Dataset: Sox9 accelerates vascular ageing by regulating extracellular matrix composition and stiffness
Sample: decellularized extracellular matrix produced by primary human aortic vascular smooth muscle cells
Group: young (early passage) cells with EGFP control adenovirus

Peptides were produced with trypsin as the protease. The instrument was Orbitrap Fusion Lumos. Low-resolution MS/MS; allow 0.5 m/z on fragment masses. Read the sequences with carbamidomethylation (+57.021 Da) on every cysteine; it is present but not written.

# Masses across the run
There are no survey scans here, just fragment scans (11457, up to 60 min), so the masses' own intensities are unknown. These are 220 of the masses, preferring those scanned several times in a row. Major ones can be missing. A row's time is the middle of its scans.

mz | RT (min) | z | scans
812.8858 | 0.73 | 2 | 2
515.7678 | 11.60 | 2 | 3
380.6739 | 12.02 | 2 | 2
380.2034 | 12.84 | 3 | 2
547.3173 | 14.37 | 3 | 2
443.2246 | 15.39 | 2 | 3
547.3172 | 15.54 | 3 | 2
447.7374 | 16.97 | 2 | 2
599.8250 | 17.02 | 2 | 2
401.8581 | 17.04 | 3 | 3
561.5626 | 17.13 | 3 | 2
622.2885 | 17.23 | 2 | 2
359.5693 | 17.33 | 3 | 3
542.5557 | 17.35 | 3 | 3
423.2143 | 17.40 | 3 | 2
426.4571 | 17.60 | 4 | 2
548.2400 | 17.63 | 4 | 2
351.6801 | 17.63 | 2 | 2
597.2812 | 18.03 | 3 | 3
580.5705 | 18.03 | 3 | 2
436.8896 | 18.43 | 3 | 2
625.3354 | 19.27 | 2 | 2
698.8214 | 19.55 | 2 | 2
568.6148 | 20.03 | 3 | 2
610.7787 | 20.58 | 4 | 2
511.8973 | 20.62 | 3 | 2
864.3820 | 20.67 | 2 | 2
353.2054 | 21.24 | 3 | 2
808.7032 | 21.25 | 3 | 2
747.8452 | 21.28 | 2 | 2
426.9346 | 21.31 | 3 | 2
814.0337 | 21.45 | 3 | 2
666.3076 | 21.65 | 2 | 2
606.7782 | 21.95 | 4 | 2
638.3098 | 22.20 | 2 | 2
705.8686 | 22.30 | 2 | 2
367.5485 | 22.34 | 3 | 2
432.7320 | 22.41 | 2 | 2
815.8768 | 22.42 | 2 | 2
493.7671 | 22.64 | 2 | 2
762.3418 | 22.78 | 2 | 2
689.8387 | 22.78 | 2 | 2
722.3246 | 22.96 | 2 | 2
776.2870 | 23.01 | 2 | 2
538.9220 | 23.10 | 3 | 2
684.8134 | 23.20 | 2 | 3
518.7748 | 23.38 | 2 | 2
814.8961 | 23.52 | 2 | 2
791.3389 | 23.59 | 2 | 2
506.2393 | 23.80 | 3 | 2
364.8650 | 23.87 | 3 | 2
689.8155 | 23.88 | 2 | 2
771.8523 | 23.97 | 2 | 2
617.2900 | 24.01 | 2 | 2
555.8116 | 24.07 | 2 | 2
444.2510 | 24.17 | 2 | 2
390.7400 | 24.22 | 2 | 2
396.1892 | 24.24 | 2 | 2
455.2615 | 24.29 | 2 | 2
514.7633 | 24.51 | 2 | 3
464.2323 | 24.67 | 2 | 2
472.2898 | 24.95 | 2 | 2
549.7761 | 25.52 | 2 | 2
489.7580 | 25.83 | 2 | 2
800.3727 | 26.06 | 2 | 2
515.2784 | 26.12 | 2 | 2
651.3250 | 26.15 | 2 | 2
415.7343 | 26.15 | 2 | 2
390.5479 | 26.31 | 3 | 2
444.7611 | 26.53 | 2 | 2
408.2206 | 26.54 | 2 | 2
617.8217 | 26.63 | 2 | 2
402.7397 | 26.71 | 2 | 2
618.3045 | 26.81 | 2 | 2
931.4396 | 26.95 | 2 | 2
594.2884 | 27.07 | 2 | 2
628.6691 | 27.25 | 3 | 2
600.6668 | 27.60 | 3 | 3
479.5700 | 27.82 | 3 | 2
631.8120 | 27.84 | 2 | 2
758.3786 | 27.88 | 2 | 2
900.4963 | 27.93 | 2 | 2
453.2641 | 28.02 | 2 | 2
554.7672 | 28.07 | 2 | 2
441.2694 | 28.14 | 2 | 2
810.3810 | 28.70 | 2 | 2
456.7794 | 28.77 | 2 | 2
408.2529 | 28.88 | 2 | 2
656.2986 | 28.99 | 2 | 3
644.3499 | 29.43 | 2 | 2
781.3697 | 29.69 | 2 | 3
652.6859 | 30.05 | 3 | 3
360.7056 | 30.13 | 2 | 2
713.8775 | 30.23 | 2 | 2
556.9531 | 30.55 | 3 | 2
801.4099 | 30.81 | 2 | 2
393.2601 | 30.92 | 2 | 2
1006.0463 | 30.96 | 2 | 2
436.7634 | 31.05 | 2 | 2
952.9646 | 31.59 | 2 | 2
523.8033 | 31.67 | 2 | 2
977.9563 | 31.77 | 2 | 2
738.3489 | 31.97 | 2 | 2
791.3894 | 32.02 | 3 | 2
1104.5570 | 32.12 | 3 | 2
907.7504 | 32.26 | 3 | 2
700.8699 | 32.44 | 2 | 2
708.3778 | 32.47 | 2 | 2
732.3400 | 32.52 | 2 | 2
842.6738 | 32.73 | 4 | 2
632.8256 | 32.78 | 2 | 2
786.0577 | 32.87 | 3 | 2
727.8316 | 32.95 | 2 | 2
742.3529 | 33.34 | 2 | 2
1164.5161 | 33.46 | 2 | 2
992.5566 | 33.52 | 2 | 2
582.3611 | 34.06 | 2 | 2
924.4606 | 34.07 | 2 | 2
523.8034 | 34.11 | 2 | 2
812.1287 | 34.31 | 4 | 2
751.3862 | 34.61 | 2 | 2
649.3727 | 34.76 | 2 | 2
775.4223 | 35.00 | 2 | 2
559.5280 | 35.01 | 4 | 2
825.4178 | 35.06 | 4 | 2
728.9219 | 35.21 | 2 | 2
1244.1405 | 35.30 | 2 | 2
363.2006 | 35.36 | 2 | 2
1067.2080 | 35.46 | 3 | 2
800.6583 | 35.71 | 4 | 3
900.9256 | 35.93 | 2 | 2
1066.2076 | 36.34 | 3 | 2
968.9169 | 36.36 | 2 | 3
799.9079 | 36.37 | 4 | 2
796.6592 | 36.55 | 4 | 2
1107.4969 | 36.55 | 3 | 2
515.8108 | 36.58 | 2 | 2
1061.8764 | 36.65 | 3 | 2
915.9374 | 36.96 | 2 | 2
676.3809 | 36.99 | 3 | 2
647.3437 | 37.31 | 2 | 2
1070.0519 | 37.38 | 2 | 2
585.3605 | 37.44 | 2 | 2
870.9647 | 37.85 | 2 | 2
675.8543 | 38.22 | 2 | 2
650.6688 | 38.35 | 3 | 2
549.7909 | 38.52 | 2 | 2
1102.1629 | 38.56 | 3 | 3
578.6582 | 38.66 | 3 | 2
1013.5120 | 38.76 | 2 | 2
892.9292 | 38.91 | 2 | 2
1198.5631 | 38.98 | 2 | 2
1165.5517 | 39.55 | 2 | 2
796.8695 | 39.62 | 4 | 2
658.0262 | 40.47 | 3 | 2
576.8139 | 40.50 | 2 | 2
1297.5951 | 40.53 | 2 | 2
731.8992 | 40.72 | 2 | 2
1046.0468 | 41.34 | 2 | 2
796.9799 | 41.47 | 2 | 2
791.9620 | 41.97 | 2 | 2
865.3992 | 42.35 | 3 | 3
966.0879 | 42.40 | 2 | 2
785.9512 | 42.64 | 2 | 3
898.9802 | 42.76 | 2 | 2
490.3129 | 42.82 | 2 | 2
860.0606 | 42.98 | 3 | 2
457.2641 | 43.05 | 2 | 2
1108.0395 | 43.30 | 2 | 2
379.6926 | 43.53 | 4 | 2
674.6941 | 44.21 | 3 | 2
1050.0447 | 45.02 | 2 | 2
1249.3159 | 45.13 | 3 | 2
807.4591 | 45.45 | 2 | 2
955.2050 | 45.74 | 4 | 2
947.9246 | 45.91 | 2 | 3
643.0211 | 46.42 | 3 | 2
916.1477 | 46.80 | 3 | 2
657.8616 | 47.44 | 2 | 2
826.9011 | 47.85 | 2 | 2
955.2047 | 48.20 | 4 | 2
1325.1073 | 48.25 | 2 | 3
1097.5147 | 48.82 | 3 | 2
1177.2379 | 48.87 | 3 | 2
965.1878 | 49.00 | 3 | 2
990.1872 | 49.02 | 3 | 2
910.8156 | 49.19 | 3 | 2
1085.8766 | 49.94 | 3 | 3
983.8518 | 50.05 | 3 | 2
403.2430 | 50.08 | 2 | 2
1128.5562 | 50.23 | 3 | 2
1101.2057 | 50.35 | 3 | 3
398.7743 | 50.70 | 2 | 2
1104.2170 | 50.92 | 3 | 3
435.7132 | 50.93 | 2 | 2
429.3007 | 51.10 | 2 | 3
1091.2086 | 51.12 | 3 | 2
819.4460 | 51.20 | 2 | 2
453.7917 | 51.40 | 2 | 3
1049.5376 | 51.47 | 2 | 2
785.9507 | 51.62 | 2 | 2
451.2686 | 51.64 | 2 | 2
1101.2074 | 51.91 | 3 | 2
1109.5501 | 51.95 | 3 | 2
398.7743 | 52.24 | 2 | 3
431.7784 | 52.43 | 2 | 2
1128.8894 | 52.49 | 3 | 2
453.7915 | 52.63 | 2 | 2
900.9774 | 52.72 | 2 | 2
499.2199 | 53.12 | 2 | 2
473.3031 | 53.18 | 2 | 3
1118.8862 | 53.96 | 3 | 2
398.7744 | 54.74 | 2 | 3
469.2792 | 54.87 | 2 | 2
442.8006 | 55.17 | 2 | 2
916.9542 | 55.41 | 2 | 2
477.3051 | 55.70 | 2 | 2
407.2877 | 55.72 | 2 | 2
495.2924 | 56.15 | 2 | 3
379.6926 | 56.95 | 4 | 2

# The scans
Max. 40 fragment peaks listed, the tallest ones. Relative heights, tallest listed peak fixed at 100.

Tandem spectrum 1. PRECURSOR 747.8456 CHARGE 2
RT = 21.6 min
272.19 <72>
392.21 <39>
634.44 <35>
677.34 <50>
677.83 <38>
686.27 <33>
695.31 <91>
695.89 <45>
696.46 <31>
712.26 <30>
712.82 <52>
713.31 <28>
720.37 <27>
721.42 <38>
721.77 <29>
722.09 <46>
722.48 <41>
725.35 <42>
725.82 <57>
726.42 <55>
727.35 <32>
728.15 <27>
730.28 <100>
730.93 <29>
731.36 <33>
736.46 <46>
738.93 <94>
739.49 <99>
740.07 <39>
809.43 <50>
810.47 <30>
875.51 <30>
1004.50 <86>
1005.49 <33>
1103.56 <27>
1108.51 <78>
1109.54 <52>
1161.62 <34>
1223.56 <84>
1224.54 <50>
ID: VEGTPSDPNPNDPR (0.90)
From: Mannose-1-phosphate guanylyltransferase regulatory subunit alpha (GMPPA, Q96IJ6)
Interpreted peaks:
- y2, 272.19
- y6, 712.26
- y7, 809.43
- y10, 1108.51
- b7, 686.27
- b12, 1223.56
- precursor-H2O 2+, 738.93
- y7 13C, 810.47
- y10 13C, 1109.54
- b12 13C, 1224.54

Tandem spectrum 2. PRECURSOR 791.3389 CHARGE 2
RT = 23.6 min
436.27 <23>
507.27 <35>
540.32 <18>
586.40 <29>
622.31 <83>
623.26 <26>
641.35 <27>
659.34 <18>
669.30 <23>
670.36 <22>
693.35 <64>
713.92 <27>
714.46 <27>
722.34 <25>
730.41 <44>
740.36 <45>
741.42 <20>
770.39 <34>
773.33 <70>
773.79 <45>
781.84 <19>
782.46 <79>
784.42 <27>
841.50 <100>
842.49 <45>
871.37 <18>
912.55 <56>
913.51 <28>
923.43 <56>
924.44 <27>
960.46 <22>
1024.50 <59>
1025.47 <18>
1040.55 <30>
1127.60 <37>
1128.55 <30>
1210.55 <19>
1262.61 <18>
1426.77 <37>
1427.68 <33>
ID: ELEDATETADAM(ox)NR (0.99)
From: Myosin-9 (MYH9, P35579)
Interpreted peaks:
- y3, 436.27
- y4, 507.27
- y5, 622.31
- y6, 693.35
- y8, 923.43
- y9, 1024.50
- y11, 1210.55
- b6, 659.34
- b9, 960.46
- b5-H2O, 540.32
- b6-H2O, 641.35
- b7-H2O, 770.39
- b8-H2O, 871.37
- precursor-H2O 2+, 782.46
- y5 13C, 623.26
- y8 13C, 924.44
- y9 13C, 1025.47

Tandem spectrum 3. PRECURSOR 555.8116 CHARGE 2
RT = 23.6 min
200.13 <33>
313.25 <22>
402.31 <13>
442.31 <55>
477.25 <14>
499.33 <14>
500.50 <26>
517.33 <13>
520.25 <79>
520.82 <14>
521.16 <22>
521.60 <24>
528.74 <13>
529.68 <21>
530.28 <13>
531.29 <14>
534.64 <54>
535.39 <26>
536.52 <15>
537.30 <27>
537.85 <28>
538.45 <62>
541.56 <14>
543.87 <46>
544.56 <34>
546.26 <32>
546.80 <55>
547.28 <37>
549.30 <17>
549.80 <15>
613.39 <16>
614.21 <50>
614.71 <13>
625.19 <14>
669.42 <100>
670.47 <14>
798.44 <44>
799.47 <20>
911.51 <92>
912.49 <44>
ID: AQLEPVASPAK (0.99)
From: Plectin (PLEC, Q15149)
Interpreted peaks:
- y4, 402.31
- y7, 669.42
- y8, 798.44
- y9, 911.51
- y10 2+, 520.25
- b2, 200.13
- b3, 313.25
- b4, 442.31
- precursor-H2O 2+, 546.80
- y7 13C, 670.47
- y8 13C, 799.47
- y9 13C, 912.49

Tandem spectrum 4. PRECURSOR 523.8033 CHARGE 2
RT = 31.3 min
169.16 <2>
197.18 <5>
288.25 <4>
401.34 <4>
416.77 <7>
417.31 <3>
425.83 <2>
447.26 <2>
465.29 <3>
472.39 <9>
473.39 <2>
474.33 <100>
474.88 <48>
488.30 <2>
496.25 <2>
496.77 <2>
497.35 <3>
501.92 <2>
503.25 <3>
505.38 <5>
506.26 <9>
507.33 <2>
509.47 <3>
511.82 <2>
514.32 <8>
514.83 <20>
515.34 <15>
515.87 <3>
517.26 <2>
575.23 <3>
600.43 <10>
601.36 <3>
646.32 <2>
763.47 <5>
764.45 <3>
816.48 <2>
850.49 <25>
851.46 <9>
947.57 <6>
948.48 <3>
ID: VPSYQALLR (0.99)
From: Collagen alpha-1(VI) chain (COL6A1, P12109)
Interpreted peaks:
- y2, 288.25
- y3, 401.34
- y4, 472.39
- y5, 600.43
- y6, 763.47
- y7, 850.49
- y7 2+, 425.83
- y8, 947.57
- y8 2+, 474.33
- b2, 197.18
- b4, 447.26
- b5, 575.23
- b6, 646.32
- a2, 169.16
- precursor-H2O 2+, 514.83
- y4 13C, 473.39
- y5 13C, 601.36
- y6 13C, 764.45
- y7 13C, 851.46
- y8 13C, 948.48

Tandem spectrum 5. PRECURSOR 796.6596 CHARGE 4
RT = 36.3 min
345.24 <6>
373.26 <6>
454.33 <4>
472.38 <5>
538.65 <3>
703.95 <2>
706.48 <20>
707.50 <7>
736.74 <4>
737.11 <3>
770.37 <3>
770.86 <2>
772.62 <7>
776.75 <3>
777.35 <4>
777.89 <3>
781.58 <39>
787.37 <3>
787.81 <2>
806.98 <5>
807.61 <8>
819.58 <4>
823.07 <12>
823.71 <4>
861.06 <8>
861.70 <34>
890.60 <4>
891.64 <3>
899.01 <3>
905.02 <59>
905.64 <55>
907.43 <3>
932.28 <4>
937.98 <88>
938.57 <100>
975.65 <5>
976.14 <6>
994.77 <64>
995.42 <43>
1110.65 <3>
ID: TTGIVMDSGDGVTHTVPIYEGYALPHAILR (0.99)
From: Actin, cytoplasmic 2 (ACTG1, P63261) (or a close relative)
Interpreted peaks:
- y6, 706.48
- y7, 819.58
- y8, 890.60
- y10, 1110.65
- y14 2+, 806.98
- y23 3+, 823.07
- y26 3+, 937.98
- y28 3+, 994.77
- b4, 373.26
- b8-H2O, 787.37
- y25 3+ or b26 3+, 905.02
- y6 13C, 707.50

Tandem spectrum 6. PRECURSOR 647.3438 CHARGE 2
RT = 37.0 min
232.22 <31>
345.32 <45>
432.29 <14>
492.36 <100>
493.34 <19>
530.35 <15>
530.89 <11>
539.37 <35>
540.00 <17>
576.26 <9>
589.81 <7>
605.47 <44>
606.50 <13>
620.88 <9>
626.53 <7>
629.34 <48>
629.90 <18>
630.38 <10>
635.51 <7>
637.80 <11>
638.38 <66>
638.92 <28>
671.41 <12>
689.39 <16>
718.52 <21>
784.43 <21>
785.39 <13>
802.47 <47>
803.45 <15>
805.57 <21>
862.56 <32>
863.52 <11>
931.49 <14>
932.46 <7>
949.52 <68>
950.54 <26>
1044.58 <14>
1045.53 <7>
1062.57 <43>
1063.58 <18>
ID: DTQSGSLLFIGR (0.99)
From: Serpin H1 (SERPINH1, P50454)
Interpreted peaks:
- y2, 232.22
- y3, 345.32
- y4, 492.36
- y5, 605.47
- y6, 718.52
- y7, 805.57
- y8, 862.56
- y10 2+, 539.37
- y11 2+, 589.81
- b4, 432.29
- b6, 576.26
- b7, 689.39
- b8, 802.47
- b10, 1062.57
- y10-H2O 2+, 530.35
- b7-H2O, 671.41
- b8-H2O, 784.43
- b9-H2O, 931.49
- b10-H2O, 1044.58
- y9 or b9, 949.52
- precursor-H2O 2+, 638.38
- y4 13C, 493.34
- y5 13C, 606.50
- b8-H2O 13C, 785.39
- b8 13C, 803.45
- y8 13C, 863.52
- b10 13C, 1063.58

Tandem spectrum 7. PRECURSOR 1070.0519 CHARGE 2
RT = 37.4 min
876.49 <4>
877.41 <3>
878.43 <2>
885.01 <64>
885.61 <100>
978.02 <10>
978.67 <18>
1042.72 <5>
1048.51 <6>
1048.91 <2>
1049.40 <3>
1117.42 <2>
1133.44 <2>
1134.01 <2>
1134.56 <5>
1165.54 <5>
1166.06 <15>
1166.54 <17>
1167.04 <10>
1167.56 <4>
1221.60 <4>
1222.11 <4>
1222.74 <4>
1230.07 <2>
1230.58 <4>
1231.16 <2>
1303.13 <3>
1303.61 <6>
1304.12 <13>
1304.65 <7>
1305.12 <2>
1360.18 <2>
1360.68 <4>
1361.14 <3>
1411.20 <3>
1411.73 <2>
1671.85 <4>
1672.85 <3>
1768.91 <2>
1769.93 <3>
ID: IAWPPPTELGSSGSALEEGIK (0.60)
From: LIM domain and actin-binding protein 1 (LIMA1, Q9UHB6), if the peptide is right
Interpreted peaks:
- y12, 1134.56
- y17, 1671.85
- y18, 1768.91
- y18 2+, 885.01
- y19 2+, 978.02
- y13-NH3, 1230.58
- y17 13C, 1672.85

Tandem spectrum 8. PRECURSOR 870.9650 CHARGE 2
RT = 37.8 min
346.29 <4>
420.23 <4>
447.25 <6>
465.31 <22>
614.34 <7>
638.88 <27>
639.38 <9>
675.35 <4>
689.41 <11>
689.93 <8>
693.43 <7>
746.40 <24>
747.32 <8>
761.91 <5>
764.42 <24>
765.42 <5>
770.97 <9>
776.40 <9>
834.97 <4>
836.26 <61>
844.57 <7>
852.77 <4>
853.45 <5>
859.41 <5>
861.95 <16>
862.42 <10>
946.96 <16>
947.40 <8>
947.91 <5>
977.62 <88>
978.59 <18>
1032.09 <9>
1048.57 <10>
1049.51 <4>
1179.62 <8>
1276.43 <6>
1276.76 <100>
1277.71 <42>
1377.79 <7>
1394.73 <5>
ID: VTYTPMAPGSYLISIK (0.90)
From: Filamin-A (FLNA, P21333)
Interpreted peaks:
- y9, 977.62
- y10, 1048.57
- y11, 1179.62
- y12, 1276.76
- y12 2+, 638.88
- y13, 1377.79
- y13 2+, 689.41
- y14 2+, 770.97
- b4, 465.31
- b6, 693.43
- b7, 764.42
- b13, 1394.73
- y14-H2O 2+, 761.91
- b3-H2O, 346.29
- b4-H2O, 447.25
- b6-H2O, 675.35
- b7-H2O, 746.40
- precursor-H2O 2+, 861.95
- b7-H2O 13C, 747.32
- b7 13C, 765.42
- y9 13C, 978.59
- y10 13C, 1049.51
- y12 13C, 1277.71

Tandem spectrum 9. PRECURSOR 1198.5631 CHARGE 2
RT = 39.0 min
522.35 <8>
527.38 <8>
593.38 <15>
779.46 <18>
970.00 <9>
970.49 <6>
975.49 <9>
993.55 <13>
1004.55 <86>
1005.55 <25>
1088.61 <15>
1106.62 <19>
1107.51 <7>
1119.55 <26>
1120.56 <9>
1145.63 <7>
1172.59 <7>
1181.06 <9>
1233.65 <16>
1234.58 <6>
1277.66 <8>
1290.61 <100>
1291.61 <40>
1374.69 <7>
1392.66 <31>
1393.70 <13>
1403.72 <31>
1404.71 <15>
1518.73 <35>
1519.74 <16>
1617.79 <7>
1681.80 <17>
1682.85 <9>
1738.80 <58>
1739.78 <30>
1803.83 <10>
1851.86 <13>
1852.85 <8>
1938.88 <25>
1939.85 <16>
ID: ACLISLGYDIGNDPQGEAEFAR (0.99)
From: Alpha-actinin-1 (ACTN1, P12814)
Interpreted peaks:
- y4, 522.35
- y5, 593.38
- y7, 779.46
- y9, 1004.55
- y10, 1119.55
- y11, 1233.65
- y12, 1290.61
- y13, 1403.72
- y14, 1518.73
- y15, 1681.80
- y16, 1738.80
- y17, 1851.86
- y18, 1938.88
- y18 2+, 970.00
- b9, 993.55
- b10, 1106.62
- b12, 1277.66
- b13, 1392.66
- b15, 1617.79
- b17, 1803.83
- b5-H2O, 527.38
- b9-H2O, 975.49
- b10-H2O, 1088.61
- b11-H2O, 1145.63
- b13-H2O, 1374.69
- y9 13C, 1005.55
- b10 13C, 1107.51
- y10 13C, 1120.56
- y11 13C, 1234.58
- y12 13C, 1291.61
- b13 13C, 1393.70
- y13 13C, 1404.71
- y14 13C, 1519.74
- y15 13C, 1682.85
- y16 13C, 1739.78
- y17 13C, 1852.85
- y18 13C, 1939.85

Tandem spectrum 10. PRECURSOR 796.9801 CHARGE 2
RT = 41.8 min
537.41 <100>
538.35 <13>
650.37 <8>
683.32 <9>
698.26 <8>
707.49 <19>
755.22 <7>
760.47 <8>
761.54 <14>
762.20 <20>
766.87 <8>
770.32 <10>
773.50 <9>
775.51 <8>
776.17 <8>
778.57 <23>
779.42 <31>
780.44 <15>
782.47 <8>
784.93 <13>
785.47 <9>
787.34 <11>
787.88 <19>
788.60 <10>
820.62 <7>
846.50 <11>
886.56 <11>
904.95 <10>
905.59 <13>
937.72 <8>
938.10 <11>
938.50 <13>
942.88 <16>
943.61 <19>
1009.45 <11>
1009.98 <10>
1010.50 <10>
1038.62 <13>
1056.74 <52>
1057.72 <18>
ID: LLGQFTLIGIPPAPR (0.90)
From: Stress-70 protein, mitochondrial (HSPA9, P38646)
Interpreted peaks:
- y5, 537.41
- y6, 650.37
- y7, 707.49
- y8, 820.62
- b7, 773.50
- b8, 886.56
- b9, 943.61
- b10, 1056.74
- b10-H2O, 1038.62
- y5 13C, 538.35
- b10 13C, 1057.72

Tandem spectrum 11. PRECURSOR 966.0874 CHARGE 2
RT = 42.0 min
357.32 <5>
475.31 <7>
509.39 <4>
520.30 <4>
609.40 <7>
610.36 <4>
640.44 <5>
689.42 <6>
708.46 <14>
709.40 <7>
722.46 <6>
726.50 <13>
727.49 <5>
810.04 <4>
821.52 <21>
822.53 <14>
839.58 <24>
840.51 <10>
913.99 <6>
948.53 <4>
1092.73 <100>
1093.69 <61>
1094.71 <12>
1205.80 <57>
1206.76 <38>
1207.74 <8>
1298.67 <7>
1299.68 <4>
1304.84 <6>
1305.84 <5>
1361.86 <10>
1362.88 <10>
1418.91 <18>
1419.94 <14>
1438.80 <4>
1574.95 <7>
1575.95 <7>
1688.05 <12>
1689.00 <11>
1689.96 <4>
ID: VTIAQGGVLPNIQAVLLPK (0.99)
From: Histone H2A type 1-A (H2AC1, Q96QV6) (or a close relative)
Interpreted peaks:
- y6, 640.44
- y10, 1092.73
- y11, 1205.80
- y12, 1304.84
- y13, 1361.86
- y14, 1418.91
- b8, 726.50
- b9, 839.58
- b16, 1574.95
- b17, 1688.05
- b7-H2O, 609.40
- b8-H2O, 708.46
- b9-H2O, 821.52
- b8 13C, 727.49
- b9 13C, 840.51
- y10 13C, 1093.69
- y11 13C, 1206.76
- y12 13C, 1305.84
- y14 13C, 1419.94
- b16 13C, 1575.95
- b17 13C, 1689.00

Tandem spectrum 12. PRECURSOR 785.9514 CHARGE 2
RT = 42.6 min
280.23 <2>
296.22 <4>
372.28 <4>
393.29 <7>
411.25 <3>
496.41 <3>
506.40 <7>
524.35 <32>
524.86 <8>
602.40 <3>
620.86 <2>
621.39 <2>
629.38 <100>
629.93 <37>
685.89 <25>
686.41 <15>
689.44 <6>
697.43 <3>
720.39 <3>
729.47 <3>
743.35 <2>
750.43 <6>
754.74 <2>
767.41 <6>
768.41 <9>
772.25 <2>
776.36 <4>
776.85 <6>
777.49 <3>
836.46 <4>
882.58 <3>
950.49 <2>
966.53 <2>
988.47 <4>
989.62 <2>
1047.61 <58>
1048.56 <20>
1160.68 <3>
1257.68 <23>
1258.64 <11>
ID: ISLPLPNFSSLNLR (0.99)
From: Vimentin (VIM, P08670)
Interpreted peaks:
- y5, 602.40
- y6, 689.44
- y7, 836.46
- y8, 950.49
- y9, 1047.61
- y10, 1160.68
- y11, 1257.68
- y11 2+, 629.38
- y12 2+, 685.89
- y13 2+, 729.47
- b4, 411.25
- b5, 524.35
- b6, 621.39
- b8, 882.58
- y13-H2O 2+, 720.39
- b3-H2O, 296.22
- b4-H2O, 393.29
- b5-H2O, 506.40
- a5, 496.41
- y9 13C, 1048.56
- y11 13C, 1258.64

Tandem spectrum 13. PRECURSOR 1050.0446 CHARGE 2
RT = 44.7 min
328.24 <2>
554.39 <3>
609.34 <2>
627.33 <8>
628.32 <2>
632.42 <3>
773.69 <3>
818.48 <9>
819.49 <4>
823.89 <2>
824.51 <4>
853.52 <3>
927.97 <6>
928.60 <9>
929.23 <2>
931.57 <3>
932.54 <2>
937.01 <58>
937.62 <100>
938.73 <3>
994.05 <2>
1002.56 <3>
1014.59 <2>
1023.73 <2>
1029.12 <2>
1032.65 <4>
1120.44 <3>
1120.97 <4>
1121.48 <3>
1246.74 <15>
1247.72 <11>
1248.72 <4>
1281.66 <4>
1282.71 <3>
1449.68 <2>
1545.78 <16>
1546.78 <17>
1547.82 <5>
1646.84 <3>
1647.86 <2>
ID: LLPETPSDPFAIWQITDR (0.90)
From: Collagen alpha-1(XII) chain (COL12A1, Q99715)
Interpreted peaks:
- y5, 632.42
- y6, 818.48
- y7, 931.57
- y8, 1002.56
- y10, 1246.74
- y13, 1545.78
- y13 2+, 773.69
- y14, 1646.84
- y14 2+, 823.89
- y16 2+, 937.01
- b5, 554.39
- b8, 853.52
- b12, 1281.66
- y16-H2O 2+, 927.97
- b9-H2O, 932.54
- y6 13C, 819.49
- y10 13C, 1247.72
- b12 13C, 1282.71
- y13 13C, 1546.78
- y14 13C, 1647.86

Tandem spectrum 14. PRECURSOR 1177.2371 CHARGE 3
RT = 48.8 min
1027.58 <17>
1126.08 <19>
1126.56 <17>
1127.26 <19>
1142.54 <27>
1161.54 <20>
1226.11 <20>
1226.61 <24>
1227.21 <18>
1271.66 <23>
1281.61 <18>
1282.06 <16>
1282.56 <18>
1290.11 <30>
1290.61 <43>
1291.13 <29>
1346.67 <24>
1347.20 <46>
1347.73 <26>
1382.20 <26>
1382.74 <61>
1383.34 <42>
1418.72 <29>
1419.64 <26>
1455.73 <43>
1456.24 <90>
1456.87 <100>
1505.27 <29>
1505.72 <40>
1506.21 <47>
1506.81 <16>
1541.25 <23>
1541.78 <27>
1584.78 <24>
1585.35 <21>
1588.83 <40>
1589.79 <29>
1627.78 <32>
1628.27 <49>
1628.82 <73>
ID: FQSSAVM(ox)ALQEASEAYLVGLFEDTNLCAIHAK (0.90)
From: Histone H3.2 (H3C15, Q71DI3)
Interpreted peaks:
- y9, 1027.58
- y10, 1142.54
- y11, 1271.66
- y12, 1418.72
- y14, 1588.83
- y20 2+, 1126.08
- y21 2+, 1161.54
- y22 2+, 1226.11
- y23 2+, 1290.61
- y24 2+, 1346.67
- y25 2+, 1382.20
- y26 2+, 1455.73
- y27 2+, 1505.72
- y28 2+, 1541.25
- y30 2+, 1628.27
- y12 13C, 1419.64
- y14 13C, 1589.79

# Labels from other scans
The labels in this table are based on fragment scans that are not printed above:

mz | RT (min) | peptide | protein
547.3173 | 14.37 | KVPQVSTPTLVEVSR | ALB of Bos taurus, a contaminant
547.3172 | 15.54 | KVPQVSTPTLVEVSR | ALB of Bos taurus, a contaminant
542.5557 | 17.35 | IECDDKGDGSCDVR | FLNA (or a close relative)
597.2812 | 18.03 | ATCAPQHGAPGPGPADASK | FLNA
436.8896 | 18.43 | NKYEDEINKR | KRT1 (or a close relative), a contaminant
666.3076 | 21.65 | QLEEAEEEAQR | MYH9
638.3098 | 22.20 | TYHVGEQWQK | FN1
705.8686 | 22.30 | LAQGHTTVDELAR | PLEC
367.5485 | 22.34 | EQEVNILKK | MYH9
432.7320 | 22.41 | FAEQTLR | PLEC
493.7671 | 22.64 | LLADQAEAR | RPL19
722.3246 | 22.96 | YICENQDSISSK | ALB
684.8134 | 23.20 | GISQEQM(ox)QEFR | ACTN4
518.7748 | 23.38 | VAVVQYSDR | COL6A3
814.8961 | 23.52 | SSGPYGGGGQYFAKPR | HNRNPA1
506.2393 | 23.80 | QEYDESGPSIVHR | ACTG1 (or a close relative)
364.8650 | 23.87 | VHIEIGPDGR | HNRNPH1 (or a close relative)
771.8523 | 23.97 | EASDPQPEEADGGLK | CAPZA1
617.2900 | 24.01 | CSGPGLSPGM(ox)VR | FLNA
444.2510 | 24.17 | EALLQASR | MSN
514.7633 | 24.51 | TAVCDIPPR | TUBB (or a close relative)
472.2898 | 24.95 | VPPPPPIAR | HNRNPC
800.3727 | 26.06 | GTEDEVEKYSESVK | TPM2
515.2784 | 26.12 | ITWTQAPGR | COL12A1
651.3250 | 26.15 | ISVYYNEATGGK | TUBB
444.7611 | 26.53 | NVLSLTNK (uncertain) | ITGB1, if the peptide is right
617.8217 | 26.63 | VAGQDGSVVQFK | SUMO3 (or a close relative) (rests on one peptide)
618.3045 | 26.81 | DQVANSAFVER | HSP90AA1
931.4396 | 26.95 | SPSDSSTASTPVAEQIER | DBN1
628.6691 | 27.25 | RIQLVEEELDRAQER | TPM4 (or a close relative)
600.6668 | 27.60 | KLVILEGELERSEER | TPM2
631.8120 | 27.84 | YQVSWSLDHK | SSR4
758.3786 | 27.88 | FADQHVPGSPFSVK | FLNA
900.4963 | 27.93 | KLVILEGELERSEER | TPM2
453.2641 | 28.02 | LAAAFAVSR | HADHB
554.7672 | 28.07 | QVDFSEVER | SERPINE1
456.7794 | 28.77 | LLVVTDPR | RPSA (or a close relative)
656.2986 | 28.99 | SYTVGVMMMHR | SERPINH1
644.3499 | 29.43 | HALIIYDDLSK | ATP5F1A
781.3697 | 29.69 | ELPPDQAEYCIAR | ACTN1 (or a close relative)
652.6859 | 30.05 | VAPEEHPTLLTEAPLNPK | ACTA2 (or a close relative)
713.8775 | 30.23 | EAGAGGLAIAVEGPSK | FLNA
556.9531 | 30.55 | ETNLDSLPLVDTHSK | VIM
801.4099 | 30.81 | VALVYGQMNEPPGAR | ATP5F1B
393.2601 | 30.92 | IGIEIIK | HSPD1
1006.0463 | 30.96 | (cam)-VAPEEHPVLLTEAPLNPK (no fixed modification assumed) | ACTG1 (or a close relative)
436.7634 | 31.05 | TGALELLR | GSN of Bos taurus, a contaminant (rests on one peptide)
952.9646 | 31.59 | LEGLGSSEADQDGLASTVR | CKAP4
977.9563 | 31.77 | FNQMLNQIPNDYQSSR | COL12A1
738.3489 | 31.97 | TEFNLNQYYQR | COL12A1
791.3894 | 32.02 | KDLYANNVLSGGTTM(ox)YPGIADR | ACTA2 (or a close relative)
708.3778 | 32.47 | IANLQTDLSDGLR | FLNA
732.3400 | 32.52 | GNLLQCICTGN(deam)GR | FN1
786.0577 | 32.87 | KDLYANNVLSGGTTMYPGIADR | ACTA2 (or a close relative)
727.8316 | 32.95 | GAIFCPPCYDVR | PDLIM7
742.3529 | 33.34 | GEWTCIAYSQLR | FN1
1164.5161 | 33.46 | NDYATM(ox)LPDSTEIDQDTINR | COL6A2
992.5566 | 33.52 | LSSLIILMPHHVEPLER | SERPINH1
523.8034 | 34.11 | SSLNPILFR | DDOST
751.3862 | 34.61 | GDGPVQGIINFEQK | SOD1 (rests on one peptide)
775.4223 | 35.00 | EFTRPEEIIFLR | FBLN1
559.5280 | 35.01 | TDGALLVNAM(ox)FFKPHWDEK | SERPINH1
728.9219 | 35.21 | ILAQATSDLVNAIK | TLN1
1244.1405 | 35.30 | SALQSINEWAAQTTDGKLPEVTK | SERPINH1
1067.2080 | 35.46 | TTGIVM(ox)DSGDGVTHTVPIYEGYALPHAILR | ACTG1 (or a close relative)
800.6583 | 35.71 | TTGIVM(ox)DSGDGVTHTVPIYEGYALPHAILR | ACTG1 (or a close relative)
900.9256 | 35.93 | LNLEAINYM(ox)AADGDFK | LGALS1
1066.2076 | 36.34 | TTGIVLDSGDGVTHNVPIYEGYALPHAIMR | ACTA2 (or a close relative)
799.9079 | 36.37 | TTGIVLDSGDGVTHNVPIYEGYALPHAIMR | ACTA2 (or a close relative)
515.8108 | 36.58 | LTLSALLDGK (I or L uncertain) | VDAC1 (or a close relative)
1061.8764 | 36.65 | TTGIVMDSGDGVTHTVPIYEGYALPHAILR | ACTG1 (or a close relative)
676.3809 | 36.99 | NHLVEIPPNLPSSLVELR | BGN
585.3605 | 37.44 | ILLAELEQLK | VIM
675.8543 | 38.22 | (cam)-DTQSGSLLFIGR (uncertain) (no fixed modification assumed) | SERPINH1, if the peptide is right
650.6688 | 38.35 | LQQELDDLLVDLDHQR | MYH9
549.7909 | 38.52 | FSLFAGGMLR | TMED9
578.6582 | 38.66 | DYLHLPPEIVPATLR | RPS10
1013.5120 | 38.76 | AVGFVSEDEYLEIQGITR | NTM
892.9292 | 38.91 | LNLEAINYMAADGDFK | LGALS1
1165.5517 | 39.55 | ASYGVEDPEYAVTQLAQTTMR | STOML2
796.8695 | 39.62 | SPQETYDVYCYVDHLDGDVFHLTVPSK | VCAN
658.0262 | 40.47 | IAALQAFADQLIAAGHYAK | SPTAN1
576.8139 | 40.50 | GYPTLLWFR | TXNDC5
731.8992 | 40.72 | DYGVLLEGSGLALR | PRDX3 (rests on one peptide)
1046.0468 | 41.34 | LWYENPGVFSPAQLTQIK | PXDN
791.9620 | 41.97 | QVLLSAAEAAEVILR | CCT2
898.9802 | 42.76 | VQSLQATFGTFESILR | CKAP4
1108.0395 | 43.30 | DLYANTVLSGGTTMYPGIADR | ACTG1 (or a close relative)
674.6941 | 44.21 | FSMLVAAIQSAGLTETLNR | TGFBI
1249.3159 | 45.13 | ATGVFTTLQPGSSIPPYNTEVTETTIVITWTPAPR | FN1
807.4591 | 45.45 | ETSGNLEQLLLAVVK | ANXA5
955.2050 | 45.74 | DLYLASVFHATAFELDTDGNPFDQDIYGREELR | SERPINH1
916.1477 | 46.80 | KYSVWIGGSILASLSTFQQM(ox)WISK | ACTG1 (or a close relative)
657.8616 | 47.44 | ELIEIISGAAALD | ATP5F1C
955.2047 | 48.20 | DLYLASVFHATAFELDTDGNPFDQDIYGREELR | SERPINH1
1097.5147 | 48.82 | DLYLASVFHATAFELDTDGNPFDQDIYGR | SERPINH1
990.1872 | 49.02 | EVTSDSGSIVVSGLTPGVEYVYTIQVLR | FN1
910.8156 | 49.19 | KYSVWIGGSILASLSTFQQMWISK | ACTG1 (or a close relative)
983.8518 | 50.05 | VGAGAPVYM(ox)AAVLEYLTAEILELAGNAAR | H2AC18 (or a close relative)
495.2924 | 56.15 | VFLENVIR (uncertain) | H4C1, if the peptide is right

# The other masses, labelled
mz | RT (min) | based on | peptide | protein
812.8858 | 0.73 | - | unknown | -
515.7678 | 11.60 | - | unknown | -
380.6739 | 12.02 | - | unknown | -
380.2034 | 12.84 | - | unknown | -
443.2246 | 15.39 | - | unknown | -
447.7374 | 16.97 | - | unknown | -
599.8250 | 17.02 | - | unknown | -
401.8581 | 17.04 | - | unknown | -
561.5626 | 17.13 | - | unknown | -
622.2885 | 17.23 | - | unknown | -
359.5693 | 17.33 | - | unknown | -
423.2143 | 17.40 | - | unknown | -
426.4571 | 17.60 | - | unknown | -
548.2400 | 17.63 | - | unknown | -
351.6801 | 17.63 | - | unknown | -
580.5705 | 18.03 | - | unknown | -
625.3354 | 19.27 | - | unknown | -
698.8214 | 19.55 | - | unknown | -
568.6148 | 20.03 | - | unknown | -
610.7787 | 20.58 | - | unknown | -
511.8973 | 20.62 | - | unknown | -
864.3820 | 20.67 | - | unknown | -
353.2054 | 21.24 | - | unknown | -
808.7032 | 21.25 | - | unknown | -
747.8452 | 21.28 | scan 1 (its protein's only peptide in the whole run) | VEGTPSDPNPNDPR | GMPPA (rests on one peptide)
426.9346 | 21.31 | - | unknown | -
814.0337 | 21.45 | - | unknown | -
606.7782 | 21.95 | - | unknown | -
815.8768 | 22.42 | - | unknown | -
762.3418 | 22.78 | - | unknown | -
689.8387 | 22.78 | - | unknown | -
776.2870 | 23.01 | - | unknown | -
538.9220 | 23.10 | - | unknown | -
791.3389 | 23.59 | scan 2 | ELEDATETADAM(ox)NR | MYH9
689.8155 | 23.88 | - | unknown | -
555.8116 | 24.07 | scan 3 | AQLEPVASPAK | PLEC
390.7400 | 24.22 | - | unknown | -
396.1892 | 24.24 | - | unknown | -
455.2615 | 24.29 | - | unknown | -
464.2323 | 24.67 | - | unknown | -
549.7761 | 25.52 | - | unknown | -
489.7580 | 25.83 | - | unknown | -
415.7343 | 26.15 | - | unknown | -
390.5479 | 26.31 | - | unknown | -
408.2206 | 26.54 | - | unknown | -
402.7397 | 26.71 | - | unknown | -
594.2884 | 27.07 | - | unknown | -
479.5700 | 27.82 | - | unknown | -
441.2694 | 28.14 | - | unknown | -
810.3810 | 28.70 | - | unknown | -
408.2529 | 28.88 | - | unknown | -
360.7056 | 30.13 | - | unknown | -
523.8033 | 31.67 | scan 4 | VPSYQALLR | COL6A1
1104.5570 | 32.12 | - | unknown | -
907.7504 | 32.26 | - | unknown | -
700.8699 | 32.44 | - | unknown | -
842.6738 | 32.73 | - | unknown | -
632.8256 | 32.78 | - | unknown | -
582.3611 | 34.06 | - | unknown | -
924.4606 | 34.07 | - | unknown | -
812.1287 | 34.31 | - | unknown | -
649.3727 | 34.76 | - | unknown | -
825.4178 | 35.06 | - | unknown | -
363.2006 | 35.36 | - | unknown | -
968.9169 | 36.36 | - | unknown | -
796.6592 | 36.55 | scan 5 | TTGIVMDSGDGVTHTVPIYEGYALPHAILR | ACTG1 (or a close relative)
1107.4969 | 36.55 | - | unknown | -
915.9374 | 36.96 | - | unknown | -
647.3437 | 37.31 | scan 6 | DTQSGSLLFIGR | SERPINH1
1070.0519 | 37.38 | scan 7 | IAWPPPTELGSSGSALEEGIK (uncertain) | LIMA1, if the peptide is right
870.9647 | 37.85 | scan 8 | VTYTPMAPGSYLISIK | FLNA
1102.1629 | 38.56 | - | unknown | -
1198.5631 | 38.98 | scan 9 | ACLISLGYDIGNDPQGEAEFAR | ACTN1
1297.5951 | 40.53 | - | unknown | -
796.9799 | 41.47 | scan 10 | LLGQFTLIGIPPAPR | HSPA9
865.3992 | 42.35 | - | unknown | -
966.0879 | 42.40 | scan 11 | VTIAQGGVLPNIQAVLLPK | H2AC1 (or a close relative)
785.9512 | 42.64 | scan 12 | ISLPLPNFSSLNLR | VIM
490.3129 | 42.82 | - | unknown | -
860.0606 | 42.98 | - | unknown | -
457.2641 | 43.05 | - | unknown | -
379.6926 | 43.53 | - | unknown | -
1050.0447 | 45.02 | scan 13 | LLPETPSDPFAIWQITDR | COL12A1
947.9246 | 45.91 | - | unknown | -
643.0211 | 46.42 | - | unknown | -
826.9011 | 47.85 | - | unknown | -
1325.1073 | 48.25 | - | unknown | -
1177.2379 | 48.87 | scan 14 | FQSSAVM(ox)ALQEASEAYLVGLFEDTNLCAIHAK | H3C15
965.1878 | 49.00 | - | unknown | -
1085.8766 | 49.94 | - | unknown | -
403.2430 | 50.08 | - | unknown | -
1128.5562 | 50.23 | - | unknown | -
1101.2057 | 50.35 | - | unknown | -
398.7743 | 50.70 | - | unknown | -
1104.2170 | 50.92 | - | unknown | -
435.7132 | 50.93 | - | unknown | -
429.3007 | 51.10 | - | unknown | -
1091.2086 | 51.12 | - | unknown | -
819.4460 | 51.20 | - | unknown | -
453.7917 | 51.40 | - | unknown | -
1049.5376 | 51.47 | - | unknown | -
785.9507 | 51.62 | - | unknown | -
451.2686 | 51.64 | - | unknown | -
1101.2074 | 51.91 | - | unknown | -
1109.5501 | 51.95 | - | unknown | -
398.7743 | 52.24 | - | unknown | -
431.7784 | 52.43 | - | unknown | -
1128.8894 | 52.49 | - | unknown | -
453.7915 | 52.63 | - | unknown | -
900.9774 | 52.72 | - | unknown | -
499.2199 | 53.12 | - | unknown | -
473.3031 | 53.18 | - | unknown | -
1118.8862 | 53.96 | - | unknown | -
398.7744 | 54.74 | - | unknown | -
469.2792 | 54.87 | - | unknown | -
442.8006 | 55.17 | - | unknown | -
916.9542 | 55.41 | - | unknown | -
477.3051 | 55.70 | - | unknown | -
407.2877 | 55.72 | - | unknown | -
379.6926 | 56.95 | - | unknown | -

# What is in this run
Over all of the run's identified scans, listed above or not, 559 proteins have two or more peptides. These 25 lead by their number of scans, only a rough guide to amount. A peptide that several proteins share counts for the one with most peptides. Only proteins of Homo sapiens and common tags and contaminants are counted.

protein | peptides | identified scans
Actin, cytoplasmic 2 (ACTG1, P63261) | 38 | 241
Filamin-A (FLNA, P21333) | 120 | 203
Collagen alpha-1(XII) chain (COL12A1, Q99715) | 116 | 180
Myosin-9 (MYH9, P35579) | 95 | 151
Plectin (PLEC, Q15149) | 129 | 149
Fibronectin (FN1, P02751) | 75 | 143
Vimentin (VIM, P08670) | 44 | 108
Collagen alpha-3(VI) chain (COL6A3, P12111) | 75 | 97
Alpha-actinin-1 (ACTN1, P12814) | 51 | 93
Serpin H1 (SERPINH1, P50454) | 28 | 88
Tenascin (TNC, P24821) | 61 | 78
Thrombospondin-1 (THBS1, P07996) | 48 | 75
Filamin-B (FLNB, O75369) | 55 | 60
Talin-1 (TLN1, Q9Y490) | 47 | 58
Filamin-C (FLNC, Q14315) | 47 | 52
Cytoskeleton-associated protein 4 (CKAP4, Q07065) | 32 | 51
Actin, aortic smooth muscle (ACTA2, P62736) | 14 | 50
Spectrin alpha chain, non-erythrocytic 1 (SPTAN1, Q13813) | 40 | 47
Ribosome-binding protein 1 (RRBP1, Q9P2E9) | 36 | 45
Versican core protein (VCAN, P13611) | 27 | 42
Major vault protein (MVP, Q14764) | 29 | 41
Alpha-actinin-4 (ACTN4, O43707) | 28 | 41
Periostin (POSTN, Q15063) | 28 | 40
Transforming growth factor-beta-induced protein ig-h3 (TGFBI, Q15582) | 25 | 40
ATP synthase F(1) complex subunit beta, mitochondrial (ATP5F1B, P06576) | 22 | 40